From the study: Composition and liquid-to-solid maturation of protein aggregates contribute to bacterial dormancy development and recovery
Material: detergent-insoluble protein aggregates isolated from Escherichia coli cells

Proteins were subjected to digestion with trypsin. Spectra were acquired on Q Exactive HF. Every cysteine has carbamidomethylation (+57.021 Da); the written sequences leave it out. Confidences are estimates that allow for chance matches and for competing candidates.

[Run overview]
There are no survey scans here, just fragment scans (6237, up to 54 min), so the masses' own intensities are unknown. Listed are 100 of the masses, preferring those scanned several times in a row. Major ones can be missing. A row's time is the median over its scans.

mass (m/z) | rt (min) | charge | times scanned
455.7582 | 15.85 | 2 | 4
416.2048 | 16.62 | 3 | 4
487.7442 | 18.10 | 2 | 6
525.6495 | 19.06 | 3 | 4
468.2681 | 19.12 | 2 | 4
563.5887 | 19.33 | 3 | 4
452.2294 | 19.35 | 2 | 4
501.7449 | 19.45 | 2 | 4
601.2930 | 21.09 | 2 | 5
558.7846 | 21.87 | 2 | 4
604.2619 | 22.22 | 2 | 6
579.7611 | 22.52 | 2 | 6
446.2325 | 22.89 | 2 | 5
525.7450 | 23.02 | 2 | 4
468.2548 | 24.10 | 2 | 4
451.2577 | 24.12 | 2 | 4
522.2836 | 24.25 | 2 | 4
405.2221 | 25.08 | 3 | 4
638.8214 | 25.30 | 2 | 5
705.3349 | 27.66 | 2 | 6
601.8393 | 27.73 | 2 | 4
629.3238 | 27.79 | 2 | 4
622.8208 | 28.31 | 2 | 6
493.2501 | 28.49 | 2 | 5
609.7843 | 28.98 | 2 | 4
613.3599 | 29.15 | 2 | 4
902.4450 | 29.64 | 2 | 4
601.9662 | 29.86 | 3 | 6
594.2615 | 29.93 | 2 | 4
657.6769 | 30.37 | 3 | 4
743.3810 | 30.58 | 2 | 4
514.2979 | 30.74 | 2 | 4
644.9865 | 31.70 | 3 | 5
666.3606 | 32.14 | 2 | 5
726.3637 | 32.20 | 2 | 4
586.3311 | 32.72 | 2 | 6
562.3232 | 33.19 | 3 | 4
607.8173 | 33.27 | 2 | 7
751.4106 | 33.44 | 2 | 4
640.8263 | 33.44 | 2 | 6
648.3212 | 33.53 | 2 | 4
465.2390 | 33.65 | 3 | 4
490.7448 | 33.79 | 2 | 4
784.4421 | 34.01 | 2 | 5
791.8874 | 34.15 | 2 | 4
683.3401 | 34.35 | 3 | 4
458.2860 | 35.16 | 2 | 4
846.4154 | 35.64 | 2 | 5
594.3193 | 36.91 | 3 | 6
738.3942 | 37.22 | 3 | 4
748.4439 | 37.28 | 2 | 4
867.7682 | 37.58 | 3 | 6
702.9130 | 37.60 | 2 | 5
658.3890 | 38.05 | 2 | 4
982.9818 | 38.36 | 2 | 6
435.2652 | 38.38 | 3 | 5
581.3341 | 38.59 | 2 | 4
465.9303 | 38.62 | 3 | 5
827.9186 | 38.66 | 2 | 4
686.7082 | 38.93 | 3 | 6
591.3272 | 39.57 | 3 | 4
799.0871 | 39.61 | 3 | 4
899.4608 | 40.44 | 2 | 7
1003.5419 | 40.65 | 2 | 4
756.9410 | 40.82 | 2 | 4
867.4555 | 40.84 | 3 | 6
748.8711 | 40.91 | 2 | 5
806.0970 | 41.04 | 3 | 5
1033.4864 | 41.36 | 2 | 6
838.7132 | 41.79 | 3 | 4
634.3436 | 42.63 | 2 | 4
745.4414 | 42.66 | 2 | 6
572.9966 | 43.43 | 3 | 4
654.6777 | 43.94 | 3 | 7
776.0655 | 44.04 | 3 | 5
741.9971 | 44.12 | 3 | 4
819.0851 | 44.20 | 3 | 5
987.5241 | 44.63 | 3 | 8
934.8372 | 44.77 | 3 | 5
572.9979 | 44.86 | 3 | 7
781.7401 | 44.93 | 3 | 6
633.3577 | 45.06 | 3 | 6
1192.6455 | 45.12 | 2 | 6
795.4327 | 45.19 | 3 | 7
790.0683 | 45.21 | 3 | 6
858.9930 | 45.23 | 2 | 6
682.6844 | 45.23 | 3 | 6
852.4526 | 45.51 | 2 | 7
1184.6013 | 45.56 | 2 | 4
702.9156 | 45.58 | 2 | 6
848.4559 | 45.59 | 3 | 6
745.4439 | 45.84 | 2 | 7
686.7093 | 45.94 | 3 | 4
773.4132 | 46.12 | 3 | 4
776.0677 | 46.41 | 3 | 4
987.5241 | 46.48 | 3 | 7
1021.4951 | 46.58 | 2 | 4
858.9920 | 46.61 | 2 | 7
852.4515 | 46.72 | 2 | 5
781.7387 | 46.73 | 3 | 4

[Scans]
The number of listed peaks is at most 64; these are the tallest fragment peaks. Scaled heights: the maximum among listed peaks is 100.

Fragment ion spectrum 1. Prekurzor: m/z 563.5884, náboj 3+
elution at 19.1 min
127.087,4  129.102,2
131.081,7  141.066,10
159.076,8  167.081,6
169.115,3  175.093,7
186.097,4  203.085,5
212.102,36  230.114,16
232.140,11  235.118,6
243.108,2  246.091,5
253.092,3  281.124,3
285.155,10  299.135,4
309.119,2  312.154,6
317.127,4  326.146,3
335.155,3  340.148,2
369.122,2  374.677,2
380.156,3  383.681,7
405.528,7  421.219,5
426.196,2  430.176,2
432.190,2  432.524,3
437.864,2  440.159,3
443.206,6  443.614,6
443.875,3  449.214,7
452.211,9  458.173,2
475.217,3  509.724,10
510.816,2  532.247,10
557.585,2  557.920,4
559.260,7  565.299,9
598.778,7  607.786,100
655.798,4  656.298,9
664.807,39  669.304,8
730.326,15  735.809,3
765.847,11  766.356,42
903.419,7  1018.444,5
Leading candidate: GTAMNPVDHPHGGGEGR
Estimated confidence: 99%
Peak labels:
- 232.140: y2
- 532.247: y6
- 669.304: y7
- 335.155: y7^2+
- 766.356: y8
- 383.681: y8^2+
- 903.419: y9
- 452.211: y9^2+
- 1018.444: y10
- 509.724: y10^2+
- 559.260: y11^2+
- 607.786: y12^2+
- 730.326: y14^2+
- 765.847: y15^2+
- 159.076: b2
- 230.114: b3
- 374.677: y8-18^2+
- 443.206: y9-18^2+
- 656.298: y13-17^2+
- 141.066: b2-18
- 212.102: b3-18
- 458.173: b5-17
- 131.081: a2
- 557.585: precursor-18^3+
- 557.920: precursor-17^3+
- 203.085: AM internal
- 235.118: HP internal
- 246.091: MN internal
- 253.092: DH internal
- 312.154: PVD internal
- 317.127: AMN internal
- 426.196: NPVD internal
- 449.214: PVDH internal

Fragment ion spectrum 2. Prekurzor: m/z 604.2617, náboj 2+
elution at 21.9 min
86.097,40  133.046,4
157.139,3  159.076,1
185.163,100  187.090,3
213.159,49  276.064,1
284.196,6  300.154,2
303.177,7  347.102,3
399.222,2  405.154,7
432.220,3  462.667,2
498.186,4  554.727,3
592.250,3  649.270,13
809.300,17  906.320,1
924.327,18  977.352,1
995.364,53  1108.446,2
Leading candidate: VIADCGCEGRA
Estimated confidence: 99%
Peak labels:
- 303.177: y3
- 432.220: y4
- 592.250: y5
- 649.270: y6
- 809.300: y7
- 405.154: y7^2+
- 924.327: y8
- 462.667: y8^2+
- 995.364: y9
- 498.186: y9^2+
- 1108.446: y10
- 554.727: y10^2+
- 213.159: b2
- 284.196: b3
- 399.222: b4
- 906.320: y8-18
- 977.352: y9-18
- 185.163: a2
- 276.064: DC internal
- 300.154: IAD internal
- 347.102: ADC internal
- 86.097: imm(L/I)

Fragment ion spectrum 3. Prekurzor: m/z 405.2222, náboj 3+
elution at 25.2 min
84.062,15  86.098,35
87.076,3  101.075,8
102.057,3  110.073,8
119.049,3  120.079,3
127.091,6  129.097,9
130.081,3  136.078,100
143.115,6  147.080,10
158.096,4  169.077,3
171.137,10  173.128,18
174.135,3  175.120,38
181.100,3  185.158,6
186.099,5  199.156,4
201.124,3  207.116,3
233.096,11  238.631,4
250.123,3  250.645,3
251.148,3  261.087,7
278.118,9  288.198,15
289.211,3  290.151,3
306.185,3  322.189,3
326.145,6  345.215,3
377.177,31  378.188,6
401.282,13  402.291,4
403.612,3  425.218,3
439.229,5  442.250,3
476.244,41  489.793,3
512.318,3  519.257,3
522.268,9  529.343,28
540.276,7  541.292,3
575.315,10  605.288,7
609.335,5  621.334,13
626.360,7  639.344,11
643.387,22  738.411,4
Leading candidate: TSHITVVVSDR
Estimated confidence: 99%
Peak labels:
- 175.120: y1
- 290.151: y2
- 377.177: y3
- 476.244: y4
- 238.631: y4^2+
- 575.315: y5
- 326.145: b3
- 439.229: b4
- 540.276: b5
- 639.344: b6
- 738.411: b7
- 522.268: b5-18
- 621.334: b6-18
- 86.098: imm(L/I)
- 110.073: imm(H)

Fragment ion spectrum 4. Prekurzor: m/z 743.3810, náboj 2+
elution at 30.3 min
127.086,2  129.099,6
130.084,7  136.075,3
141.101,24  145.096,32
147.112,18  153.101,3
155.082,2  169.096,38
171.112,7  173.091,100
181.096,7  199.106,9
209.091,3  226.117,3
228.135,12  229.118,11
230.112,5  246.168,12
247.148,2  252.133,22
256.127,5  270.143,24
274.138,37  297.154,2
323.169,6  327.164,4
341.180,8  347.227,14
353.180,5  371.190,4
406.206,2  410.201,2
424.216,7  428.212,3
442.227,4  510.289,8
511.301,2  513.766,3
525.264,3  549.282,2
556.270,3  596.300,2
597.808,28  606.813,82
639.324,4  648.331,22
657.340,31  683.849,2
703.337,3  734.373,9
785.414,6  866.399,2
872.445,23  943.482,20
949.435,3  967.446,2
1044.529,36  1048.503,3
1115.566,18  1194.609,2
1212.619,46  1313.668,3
Leading candidate: TATPATASQFYTVK
Estimated confidence: 99%
Peak labels:
- 147.112: y1
- 347.227: y3
- 510.289: y4
- 785.414: y6
- 872.445: y7
- 943.482: y8
- 1044.529: y9
- 1115.566: y10
- 1212.619: y11
- 606.813: y11^2+
- 1313.668: y12
- 657.340: y12^2+
- 173.091: b2
- 274.138: b3
- 371.190: b4
- 442.227: b5
- 130.084: y1-17
- 428.212: y7-17^2+
- 513.766: y9-18^2+
- 549.282: y10-18^2+
- 1194.609: y11-18
- 597.808: y11-18^2+
- 648.331: y12-18^2+
- 683.849: y13-18^2+
- 155.082: b2-18
- 256.127: b3-18
- 353.180: b4-18
- 424.216: b5-18
- 525.264: b6-18
- 596.300: b7-18
- 145.096: a2
- 734.373: precursor-18^2+
- 141.101: PA-28 internal
- 169.096: PA internal
- 171.112: TP-28 internal
- 181.096: TP-18 internal
- 199.106: TP internal
- 252.133: ATP-18 internal
- 270.143: ATP internal
- 341.180: ATPA internal
- 556.270: PATASQ internal
- 136.075: imm(Y)

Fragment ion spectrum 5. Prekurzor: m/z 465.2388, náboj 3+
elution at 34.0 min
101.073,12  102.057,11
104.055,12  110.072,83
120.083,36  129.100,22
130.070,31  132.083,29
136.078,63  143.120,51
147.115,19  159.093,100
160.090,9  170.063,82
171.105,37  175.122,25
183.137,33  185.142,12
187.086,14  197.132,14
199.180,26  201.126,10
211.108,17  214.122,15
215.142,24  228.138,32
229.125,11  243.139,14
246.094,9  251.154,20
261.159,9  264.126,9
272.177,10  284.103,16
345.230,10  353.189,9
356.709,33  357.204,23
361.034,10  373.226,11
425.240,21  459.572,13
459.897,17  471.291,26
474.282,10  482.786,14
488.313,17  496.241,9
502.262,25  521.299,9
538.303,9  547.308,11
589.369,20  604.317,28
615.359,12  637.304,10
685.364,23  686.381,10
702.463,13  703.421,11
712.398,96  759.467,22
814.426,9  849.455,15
Leading candidate: WNMLHPLETPR
Estimated confidence: 99%
Peak labels:
- 175.122: y1
- 272.177: y2
- 373.226: y3
- 502.262: y4
- 615.359: y5
- 712.398: y6
- 356.709: y6^2+
- 849.455: y7
- 425.240: y7^2+
- 547.308: y9^2+
- 604.317: y10^2+
- 538.303: y9-18^2+
- 284.103: b2-17
- 459.572: precursor-17^3+
- 496.241: NMLH internal
- 102.057: imm(E)
- 104.055: imm(M)
- 110.072: imm(H)
- 159.093: imm(W)

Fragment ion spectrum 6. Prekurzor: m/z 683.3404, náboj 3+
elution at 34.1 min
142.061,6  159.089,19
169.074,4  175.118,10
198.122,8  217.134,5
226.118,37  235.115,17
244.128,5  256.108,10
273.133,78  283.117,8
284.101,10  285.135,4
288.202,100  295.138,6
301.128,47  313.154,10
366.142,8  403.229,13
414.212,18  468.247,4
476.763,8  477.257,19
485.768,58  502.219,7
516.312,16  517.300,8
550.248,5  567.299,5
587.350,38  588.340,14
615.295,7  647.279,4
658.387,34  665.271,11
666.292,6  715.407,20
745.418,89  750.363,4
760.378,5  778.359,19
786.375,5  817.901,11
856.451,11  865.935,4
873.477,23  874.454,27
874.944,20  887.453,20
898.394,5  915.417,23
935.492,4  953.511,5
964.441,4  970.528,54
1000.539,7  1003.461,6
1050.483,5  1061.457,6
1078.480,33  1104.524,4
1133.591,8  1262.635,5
Leading candidate: NWIDKEEYPQSAAIDLR
Estimated confidence: 99%
Peak labels:
- 175.118: y1
- 288.202: y2
- 403.229: y3
- 516.312: y4
- 587.350: y5
- 658.387: y6
- 745.418: y7
- 873.477: y8
- 970.528: y9
- 485.768: y9^2+
- 1133.591: y10
- 567.299: y10^2+
- 1262.635: y11
- 817.901: y14^2+
- 301.128: b2
- 414.212: b3
- 786.375: b6
- 915.417: b7
- 1078.480: b8
- 856.451: y8-17
- 953.511: y9-17
- 476.763: y9-18^2+
- 477.257: y9-17^2+
- 865.935: y15-17^2+
- 283.117: b2-18
- 284.101: b2-17
- 898.394: b7-17
- 1061.457: b8-17
- 273.133: a2
- 1050.483: a8
- 198.122: PQ-28 internal
- 226.118: PQ internal
- 244.128: DK internal
- 550.248: KEEY internal
- 159.089: imm(W)

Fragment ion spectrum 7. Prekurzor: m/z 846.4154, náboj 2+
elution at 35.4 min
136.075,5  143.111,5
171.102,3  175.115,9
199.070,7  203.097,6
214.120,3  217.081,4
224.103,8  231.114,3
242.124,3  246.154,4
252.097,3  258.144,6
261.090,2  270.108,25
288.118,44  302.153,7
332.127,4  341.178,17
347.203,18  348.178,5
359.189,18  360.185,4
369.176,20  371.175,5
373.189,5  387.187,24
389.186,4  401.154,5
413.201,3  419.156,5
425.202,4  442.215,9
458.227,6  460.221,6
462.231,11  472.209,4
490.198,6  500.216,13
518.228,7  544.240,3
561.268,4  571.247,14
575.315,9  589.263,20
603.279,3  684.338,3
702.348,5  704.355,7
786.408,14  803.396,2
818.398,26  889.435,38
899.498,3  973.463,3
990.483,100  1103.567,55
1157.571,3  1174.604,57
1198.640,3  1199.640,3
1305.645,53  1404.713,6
Leading candidate: ESAVMAITANELDTAR
Estimated confidence: 99%
Peak labels:
- 246.154: y2
- 347.203: y3
- 462.231: y4
- 575.315: y5
- 704.355: y6
- 818.398: y7
- 889.435: y8
- 990.483: y9
- 1103.567: y10
- 1174.604: y11
- 1305.645: y12
- 1404.713: y13
- 217.081: b2
- 288.118: b3
- 387.187: b4
- 518.228: b5
- 589.263: b6
- 702.348: b7
- 803.396: b8
- 973.463: y9-17
- 1157.571: y11-17
- 199.070: b2-18
- 270.108: b3-18
- 369.176: b4-18
- 500.216: b5-18
- 571.247: b6-18
- 684.338: b7-18
- 359.189: a4
- 561.268: a6
- 231.114: VM internal
- 258.144: SAV internal
- 302.153: AVM internal
- 373.189: AVMA internal
- 389.186: SAVM internal

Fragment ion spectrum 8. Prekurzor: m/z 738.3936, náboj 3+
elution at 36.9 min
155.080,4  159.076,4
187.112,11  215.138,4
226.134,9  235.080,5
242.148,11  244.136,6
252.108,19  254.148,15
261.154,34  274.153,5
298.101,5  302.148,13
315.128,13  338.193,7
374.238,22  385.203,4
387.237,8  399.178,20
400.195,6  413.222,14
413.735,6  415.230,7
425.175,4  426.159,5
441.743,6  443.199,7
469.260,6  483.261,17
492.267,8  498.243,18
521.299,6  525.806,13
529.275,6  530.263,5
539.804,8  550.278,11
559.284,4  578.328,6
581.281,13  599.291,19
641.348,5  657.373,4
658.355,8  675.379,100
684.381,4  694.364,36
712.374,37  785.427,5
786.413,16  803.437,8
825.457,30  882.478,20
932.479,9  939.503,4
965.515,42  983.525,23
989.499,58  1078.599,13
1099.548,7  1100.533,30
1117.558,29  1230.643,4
Leading candidate: NHFVTILGTIQGEQPGFINK
Estimated confidence: 99%
Peak labels:
- 261.154: y2
- 374.238: y3
- 578.328: y5
- 675.379: y6
- 338.193: y6^2+
- 803.437: y7
- 932.479: y8
- 989.499: y9
- 1117.558: y10
- 559.284: y10^2+
- 1230.643: y11
- 252.108: b2
- 399.178: b3
- 498.243: b4
- 599.291: b5
- 712.374: b6
- 825.457: b7
- 882.478: b8
- 441.743: b8^2+
- 983.525: b9
- 492.267: b9^2+
- 641.348: b12^2+
- 658.355: y6-17
- 786.413: y7-17
- 1099.548: y10-18
- 1100.533: y10-17
- 550.278: y10-18^2+
- 235.080: b2-17
- 581.281: b5-18
- 694.364: b6-18
- 965.515: b9-18
- 483.261: b9-18^2+
- 1078.599: b10-18
- 539.804: b10-18^2+
- 684.381: a6
- 155.080: PG internal
- 159.076: GT internal
- 215.138: TI internal
- 242.148: IQ internal
- 302.148: PGF internal
- 315.128: QGE internal
- 415.230: PGFI internal
- 529.275: PGFIN internal

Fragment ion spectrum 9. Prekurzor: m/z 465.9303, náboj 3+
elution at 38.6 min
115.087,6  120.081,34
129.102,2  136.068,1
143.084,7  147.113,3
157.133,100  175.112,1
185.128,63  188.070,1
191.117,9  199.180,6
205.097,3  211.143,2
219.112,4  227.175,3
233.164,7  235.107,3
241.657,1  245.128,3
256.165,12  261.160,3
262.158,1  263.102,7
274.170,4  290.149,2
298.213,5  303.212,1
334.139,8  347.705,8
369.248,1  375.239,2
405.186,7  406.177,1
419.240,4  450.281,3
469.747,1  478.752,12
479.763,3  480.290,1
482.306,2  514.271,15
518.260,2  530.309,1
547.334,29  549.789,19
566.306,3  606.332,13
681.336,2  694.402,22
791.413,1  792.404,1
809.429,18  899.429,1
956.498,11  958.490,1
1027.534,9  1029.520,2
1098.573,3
Leading candidate: ALLAAFDFPFRK
Estimated confidence: 99%
Peak labels:
- 147.113: y1
- 303.212: y2
- 450.281: y3
- 547.334: y4
- 274.170: y4^2+
- 694.402: y5
- 347.705: y5^2+
- 809.429: y6
- 956.498: y7
- 478.752: y7^2+
- 1027.534: y8
- 514.271: y8^2+
- 1098.573: y9
- 549.789: y9^2+
- 606.332: y10^2+
- 185.128: b2
- 298.213: b3
- 369.248: b4
- 129.102: y1-18
- 530.309: y4-17
- 791.413: y6-18
- 792.404: y6-17
- 469.747: y7-18^2+
- 157.133: a2
- 191.117: AF-28 internal
- 199.180: LL-28 internal
- 219.112: AF internal
- 227.175: LL internal
- 235.107: FD-28 internal
- 245.128: FP internal
- 256.165: LAA internal
- 263.102: FD internal
- 290.149: AAF internal
- 334.139: AFD internal
- 120.081: imm(F)

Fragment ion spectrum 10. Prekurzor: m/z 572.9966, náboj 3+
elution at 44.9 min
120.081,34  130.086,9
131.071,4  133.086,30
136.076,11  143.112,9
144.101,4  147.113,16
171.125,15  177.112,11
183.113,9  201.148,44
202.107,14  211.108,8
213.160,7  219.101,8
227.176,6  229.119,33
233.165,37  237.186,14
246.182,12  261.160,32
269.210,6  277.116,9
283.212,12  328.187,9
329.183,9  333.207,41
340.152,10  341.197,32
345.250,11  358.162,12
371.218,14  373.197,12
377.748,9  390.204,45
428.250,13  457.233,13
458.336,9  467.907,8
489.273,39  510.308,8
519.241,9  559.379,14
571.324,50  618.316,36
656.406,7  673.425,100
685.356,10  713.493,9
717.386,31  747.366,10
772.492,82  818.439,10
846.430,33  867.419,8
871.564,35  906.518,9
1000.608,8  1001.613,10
Leading candidate: LFEVEVEVVNTLVVK
Estimated confidence: 99%
Peak labels:
- 147.113: y1
- 246.182: y2
- 345.250: y3
- 458.336: y4
- 559.379: y5
- 673.425: y6
- 772.492: y7
- 871.564: y8
- 1000.608: y9
- 261.160: b2
- 390.204: b3
- 489.273: b4
- 618.316: b5
- 717.386: b6
- 846.430: b7
- 130.086: y1-17
- 656.406: y6-17
- 377.748: y7-18^2+
- 233.165: a2
- 211.108: EV-18 internal
- 213.160: LV internal
- 229.119: EV internal
- 328.187: VEV internal
- 329.183: NTL internal
- 340.152: EVE-18 internal
- 358.162: EVE internal
- 428.250: VNTL internal
- 457.233: EVEV internal
- 120.081: imm(F)
- 1001.613: y9 13C

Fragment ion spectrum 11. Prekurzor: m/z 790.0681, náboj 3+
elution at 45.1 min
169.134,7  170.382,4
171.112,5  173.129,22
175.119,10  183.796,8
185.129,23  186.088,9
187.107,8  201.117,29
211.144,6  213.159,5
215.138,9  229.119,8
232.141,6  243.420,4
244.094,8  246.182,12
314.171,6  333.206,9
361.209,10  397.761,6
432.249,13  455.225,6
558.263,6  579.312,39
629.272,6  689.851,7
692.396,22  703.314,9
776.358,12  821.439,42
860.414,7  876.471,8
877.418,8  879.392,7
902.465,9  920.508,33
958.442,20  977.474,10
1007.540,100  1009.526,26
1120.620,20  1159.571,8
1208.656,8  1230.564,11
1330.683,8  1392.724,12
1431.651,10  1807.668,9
Leading candidate: LAEGEEFTVGQSISVELFADVK
Estimated confidence: 99%
Peak labels:
- 246.182: y2
- 361.209: y3
- 432.249: y4
- 579.312: y5
- 692.396: y6
- 821.439: y7
- 920.508: y8
- 1007.540: y9
- 1120.620: y10
- 1392.724: y13
- 185.129: b2
- 314.171: b3
- 629.272: b6
- 776.358: b7
- 958.442: b9-18
- 1230.564: b12-18
- 1431.651: b14-17
- 186.088: GQ internal
- 187.107: SV internal
- 229.119: VE internal

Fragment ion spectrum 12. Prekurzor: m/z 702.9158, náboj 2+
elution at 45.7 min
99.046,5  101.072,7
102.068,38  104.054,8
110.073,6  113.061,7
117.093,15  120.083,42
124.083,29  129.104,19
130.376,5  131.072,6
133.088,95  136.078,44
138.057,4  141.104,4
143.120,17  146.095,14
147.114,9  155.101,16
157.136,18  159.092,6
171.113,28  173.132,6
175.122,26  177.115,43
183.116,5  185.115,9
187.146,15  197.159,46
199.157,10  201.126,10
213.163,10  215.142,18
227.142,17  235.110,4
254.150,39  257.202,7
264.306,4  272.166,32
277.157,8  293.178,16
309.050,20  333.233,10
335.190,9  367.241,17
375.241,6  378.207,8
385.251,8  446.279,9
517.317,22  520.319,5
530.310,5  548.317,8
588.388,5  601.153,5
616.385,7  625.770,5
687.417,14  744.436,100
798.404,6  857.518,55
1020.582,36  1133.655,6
Leading candidate: AVTLYLGAVAATVR
Estimated confidence: 99%
Peak labels:
- 175.122: y1
- 375.241: y3
- 446.279: y4
- 517.317: y5
- 616.385: y6
- 687.417: y7
- 744.436: y8
- 857.518: y9
- 1020.582: y10
- 1133.655: y11
- 171.113: b2
- 272.166: b3
- 385.251: b4
- 548.317: b5
- 254.150: b3-18
- 367.241: b4-18
- 530.310: b5-18
- 143.120: a2
- 520.319: a5
- 173.132: VT-28 internal
- 183.116: VT-18 internal
- 187.146: TL-28 internal
- 201.126: VT internal
- 215.142: TL internal
- 277.157: LY internal
- 378.207: TLY internal
- 136.078: imm(Y)

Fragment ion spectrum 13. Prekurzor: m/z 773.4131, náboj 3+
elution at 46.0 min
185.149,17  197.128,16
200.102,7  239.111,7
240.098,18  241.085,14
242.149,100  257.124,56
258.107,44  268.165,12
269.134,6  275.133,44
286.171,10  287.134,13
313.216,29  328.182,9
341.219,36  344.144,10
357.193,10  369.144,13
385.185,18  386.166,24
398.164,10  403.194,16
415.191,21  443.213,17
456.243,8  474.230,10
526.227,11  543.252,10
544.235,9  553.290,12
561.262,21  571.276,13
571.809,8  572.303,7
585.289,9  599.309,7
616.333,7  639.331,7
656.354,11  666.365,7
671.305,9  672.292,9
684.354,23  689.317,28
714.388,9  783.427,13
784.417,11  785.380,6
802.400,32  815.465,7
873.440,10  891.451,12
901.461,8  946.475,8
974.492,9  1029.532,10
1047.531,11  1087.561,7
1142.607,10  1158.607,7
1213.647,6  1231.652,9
Leading candidate: GALVDDIVYTIALTAIQSAQQQ
Estimated confidence: 99%
Peak labels:
- 275.133: y2
- 403.194: y3
- 474.230: y4
- 561.262: y5
- 689.317: y6
- 802.400: y7
- 873.440: y8
- 974.492: y9
- 1087.561: y10
- 1158.607: y11
- 242.149: b3
- 341.219: b4
- 456.243: b5
- 571.276: b6
- 684.354: b7
- 783.427: b8
- 946.475: b9
- 1047.531: b10
- 1231.652: b12
- 257.124: y2-18
- 258.107: y2-17
- 385.185: y3-18
- 386.166: y3-17
- 543.252: y5-18
- 544.235: y5-17
- 671.305: y6-18
- 672.292: y6-17
- 785.380: y7-17
- 1029.532: b10-18
- 1142.607: b11-18
- 1213.647: b12-18
- 656.354: a7
- 200.102: AQ internal
- 287.134: QSA internal
- 344.144: DDI internal
- 415.191: QSAQ internal
- 443.213: LVDD internal

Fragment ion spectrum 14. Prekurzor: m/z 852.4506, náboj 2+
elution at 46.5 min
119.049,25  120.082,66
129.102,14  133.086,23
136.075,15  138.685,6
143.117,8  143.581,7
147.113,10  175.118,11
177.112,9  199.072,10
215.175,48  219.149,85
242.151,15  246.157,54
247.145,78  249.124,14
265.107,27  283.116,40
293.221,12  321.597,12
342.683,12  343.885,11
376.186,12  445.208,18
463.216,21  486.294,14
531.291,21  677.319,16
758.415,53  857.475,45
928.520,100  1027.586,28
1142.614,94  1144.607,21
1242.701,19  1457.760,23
Leading candidate: FVESVDVAVNLGIDAR
Estimated confidence: 99%
Peak labels:
- 175.118: y1
- 246.157: y2
- 531.291: y5
- 758.415: y7
- 857.475: y8
- 928.520: y9
- 1027.586: y10
- 1142.614: y11
- 1457.760: y14
- 247.145: b2
- 376.186: b3
- 463.216: b4
- 677.319: b6
- 445.208: b4-18
- 219.149: a2
- 120.082: imm(F)

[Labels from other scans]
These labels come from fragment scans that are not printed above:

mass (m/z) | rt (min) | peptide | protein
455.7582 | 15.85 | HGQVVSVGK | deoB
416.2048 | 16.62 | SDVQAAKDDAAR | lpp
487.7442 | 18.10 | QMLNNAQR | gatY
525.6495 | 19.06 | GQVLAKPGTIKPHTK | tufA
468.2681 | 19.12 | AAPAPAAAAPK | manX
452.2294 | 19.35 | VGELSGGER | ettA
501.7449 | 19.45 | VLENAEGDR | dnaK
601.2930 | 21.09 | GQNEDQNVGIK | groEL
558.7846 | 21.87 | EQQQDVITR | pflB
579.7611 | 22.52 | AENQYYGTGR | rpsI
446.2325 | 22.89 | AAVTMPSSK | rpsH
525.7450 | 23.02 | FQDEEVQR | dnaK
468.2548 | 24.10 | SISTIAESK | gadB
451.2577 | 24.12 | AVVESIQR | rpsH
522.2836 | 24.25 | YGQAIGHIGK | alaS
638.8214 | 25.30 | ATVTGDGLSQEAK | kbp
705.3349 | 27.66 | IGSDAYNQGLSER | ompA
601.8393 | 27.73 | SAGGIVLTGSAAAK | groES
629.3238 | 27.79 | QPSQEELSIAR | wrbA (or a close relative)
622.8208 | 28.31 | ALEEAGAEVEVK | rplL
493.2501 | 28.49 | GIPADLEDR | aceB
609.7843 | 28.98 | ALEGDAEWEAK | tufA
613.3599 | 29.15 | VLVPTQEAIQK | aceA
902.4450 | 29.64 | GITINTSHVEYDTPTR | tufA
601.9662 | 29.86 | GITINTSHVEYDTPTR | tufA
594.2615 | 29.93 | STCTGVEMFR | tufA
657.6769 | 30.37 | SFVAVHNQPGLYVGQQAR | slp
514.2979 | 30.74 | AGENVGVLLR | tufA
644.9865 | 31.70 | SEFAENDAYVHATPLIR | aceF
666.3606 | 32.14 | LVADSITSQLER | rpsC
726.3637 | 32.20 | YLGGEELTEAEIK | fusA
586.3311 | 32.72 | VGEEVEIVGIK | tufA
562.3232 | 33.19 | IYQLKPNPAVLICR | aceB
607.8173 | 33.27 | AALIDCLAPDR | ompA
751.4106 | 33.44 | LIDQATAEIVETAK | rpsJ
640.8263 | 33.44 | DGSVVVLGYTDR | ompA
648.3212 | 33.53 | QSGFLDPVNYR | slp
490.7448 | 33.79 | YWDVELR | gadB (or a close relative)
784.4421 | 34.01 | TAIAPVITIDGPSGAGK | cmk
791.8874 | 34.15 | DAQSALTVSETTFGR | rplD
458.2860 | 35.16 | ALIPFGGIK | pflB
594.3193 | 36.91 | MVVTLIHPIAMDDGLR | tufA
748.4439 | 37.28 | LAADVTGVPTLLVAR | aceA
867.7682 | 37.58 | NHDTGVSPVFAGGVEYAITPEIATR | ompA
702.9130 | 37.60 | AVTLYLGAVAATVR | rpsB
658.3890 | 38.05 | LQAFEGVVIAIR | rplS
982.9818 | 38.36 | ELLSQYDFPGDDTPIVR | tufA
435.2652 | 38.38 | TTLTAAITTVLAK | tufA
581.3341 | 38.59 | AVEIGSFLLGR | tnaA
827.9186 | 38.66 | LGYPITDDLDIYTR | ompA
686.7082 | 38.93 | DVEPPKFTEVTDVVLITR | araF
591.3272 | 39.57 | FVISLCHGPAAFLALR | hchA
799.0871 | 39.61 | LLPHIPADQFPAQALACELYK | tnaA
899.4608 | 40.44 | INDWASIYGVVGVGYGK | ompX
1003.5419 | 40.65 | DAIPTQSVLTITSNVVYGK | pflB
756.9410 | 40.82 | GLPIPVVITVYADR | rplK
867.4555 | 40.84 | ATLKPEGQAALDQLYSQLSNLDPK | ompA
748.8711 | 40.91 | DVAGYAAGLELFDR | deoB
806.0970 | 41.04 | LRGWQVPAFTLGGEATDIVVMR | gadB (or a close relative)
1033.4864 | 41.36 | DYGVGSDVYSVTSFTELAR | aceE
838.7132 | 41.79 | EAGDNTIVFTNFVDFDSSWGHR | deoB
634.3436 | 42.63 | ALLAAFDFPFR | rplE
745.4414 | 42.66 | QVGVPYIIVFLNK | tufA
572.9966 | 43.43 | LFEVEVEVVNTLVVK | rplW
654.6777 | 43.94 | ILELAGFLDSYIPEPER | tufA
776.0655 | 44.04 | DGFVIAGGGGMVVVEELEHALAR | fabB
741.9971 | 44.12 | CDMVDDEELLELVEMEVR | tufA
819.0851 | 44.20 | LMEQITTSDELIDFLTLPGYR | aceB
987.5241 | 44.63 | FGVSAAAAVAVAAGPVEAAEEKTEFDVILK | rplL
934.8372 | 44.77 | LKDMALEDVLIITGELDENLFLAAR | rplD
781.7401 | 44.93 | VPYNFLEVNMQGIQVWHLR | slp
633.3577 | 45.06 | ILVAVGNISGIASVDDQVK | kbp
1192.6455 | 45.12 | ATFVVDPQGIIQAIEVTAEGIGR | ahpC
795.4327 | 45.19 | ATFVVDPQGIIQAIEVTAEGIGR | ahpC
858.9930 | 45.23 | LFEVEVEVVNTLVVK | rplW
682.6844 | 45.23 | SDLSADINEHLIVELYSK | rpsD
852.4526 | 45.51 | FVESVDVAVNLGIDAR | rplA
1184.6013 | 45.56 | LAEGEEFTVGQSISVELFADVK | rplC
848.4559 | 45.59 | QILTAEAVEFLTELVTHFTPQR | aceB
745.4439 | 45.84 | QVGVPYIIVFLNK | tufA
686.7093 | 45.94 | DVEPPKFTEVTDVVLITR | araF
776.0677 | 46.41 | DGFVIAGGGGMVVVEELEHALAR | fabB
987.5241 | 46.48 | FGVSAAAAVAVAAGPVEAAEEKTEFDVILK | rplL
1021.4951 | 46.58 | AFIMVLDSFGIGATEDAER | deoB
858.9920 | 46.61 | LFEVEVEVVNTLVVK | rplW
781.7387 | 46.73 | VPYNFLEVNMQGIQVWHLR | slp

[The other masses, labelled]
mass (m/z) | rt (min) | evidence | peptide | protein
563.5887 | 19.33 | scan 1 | GTAMNPVDHPHGGGEGR | rplB
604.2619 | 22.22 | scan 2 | VIADCGCEGRA | gatY
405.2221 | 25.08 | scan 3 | TSHITVVVSDR | rplV
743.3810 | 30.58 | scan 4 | TATPATASQFYTVK | kbp
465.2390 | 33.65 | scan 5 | WNMLHPLETPR | aceE
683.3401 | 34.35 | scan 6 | NWIDKEEYPQSAAIDLR | gadB (or a close relative)
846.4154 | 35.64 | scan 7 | ESAVMAITANELDTAR | araF
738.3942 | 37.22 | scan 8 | NHFVTILGTIQGEQPGFINK | slp
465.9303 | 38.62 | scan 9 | ALLAAFDFPFRK | rplE
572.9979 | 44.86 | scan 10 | LFEVEVEVVNTLVVK | rplW
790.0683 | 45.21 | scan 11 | LAEGEEFTVGQSISVELFADVK | rplC
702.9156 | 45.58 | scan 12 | AVTLYLGAVAATVR | rpsB
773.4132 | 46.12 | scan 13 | GALVDDIVYTIALTAIQSAQQQ | pta
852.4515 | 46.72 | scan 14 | FVESVDVAVNLGIDAR | rplA

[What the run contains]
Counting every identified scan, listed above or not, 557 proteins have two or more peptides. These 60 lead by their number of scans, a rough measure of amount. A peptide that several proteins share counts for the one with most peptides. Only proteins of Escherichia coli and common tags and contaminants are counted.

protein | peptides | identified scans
Elongation factor Tu (tufA, P0A6N3) | 27 | 279
Pyruvate dehydrogenase E1 component (aceE, P0AFG9) | 51 | 126
Formate acetyltransferase 1 (pflB, P09373) | 41 | 92
Outer membrane protein A (ompA, P0A911) | 21 | 85
Potassium binding protein Kbp (kbp, P0ADE6) | 12 | 82
Chaperonin GroEL (groEL, P0A6F7) | 34 | 74
Isocitrate lyase (aceA, P0A9G6) | 24 | 72
Glutamate decarboxylase beta (gadB, P69911) | 25 | 71
L-arabinose-binding periplasmic protein (araF, P02924) | 22 | 71
Phosphopentomutase (deoB, P0A6K8) | 24 | 65
Tryptophanase (tnaA, Q8XB34) | 27 | 63
Malate synthase A (aceB, P08997) | 21 | 62
DNA protection during starvation protein (dps, P0ABT3) | 15 | 61
Aconitate hydratase A (acnA, P25516) | 33 | 59
Chaperone protein DnaK (dnaK, P0A6Z0) | 28 | 59
Elongation factor G (fusA, P0A6N0) | 28 | 50
Small ribosomal subunit protein uS2 (rpsB, P0A7V2) | 16 | 48
Small ribosomal subunit protein uS4 (rpsD, P0A7W0) | 14 | 45
Alkyl hydroperoxide reductase C (ahpC, P0AE10) | 11 | 43
Phosphoenolpyruvate-protein phosphotransferase (ptsI, P08839) | 26 | 42
Chaperone protein ClpB (clpB, P63285) | 31 | 41
Large ribosomal subunit protein uL1 (rplA, P0A7L2) | 10 | 41
Broad specificity amino-acid racemase YgeA (ygeA, P03813) | 14 | 39
Outer membrane protein Slp (slp, P37194) | 7 | 39
DNA-directed RNA polymerase subunit beta (rpoB, P0A8V4) | 31 | 38
DNA-directed RNA polymerase subunit beta' (rpoC, P0A8T8) | 34 | 37
Aconitate hydratase B (acnB, P36683) | 28 | 37
3-oxoacyl-[acyl-carrier-protein] synthase 1 (fabB, P0A953) | 15 | 37
Large ribosomal subunit protein uL5 (rplE, P62401) | 14 | 37
D-tagatose-1,6-bisphosphate aldolase subunit GatY (gatY, Q8X4R2) | 12 | 36
Phosphate acetyltransferase (pta, P0A9M8) | 20 | 35
Large ribosomal subunit protein uL3 (rplC, P60440) | 12 | 35
Energy-dependent translational throttle protein EttA (ettA, P0A9W4) | 23 | 34
Small ribosomal subunit protein uS7 (rpsG, P02359) | 13 | 33
Serine/threonine kinase YeaG (yeaG, P0ACY5) | 21 | 32
Large ribosomal subunit protein uL2 (rplB, P60424) | 14 | 32
Dihydrolipoyllysine-residue acetyltransferase component of pyruvate dehydrogenase complex (aceF, P06959) | 18 | 31
Phosphoglycerate kinase (pgk, Q8XD03) | 17 | 31
Glyceraldehyde-3-phosphate dehydrogenase A (gapA, P0A9B4) | 16 | 31
Large ribosomal subunit protein bL12 (rplL, P0A7K4) | 8 | 30
Bifunctional aldehyde-alcohol dehydrogenase AdhE (adhE, P0A9Q8) | 22 | 29
Acetyl-coenzyme A synthetase (acs, P27550) | 18 | 29
Enolase (eno, P0A6Q1) | 17 | 29
Outer membrane protein X (ompX, P0A919) | 8 | 29
Glycine--tRNA ligase beta subunit (glyS, P00961) | 24 | 28
Trigger factor (tig, P0A851) | 18 | 28
Lactaldehyde dehydrogenase (aldA, P25553) | 16 | 28
Transaldolase B (talB, P0A871) | 19 | 27
2,3-bisphosphoglycerate-dependent phosphoglycerate mutase (gpmA, P62709) | 12 | 27
Small ribosomal subunit protein uS3 (rpsC, P0A7V5) | 11 | 27
Large ribosomal subunit protein uL6 (rplF, P0AG57) | 10 | 27
ATP synthase subunit alpha (atpA, P0ABB2) | 19 | 26
Galactokinase (galK, P0A6T4) | 15 | 26
Large ribosomal subunit protein uL4 (rplD, P60725) | 8 | 26
Catalase-peroxidase 1 (katG1, Q7A978) (or a close relative) | 18 | 25
Dihydrolipoyl dehydrogenase (lpdA, P0A9P2) | 16 | 25
ATP synthase subunit beta (atpD, P0ABB6) | 16 | 25
Aerobic respiration control protein ArcA (arcA, P0A9Q3) | 12 | 25
Large ribosomal subunit protein uL23 (rplW, P0ADZ2) | 2 | 25
Succinate--CoA ligase [ADP-forming] subunit beta (sucC, P0A838) | 14 | 24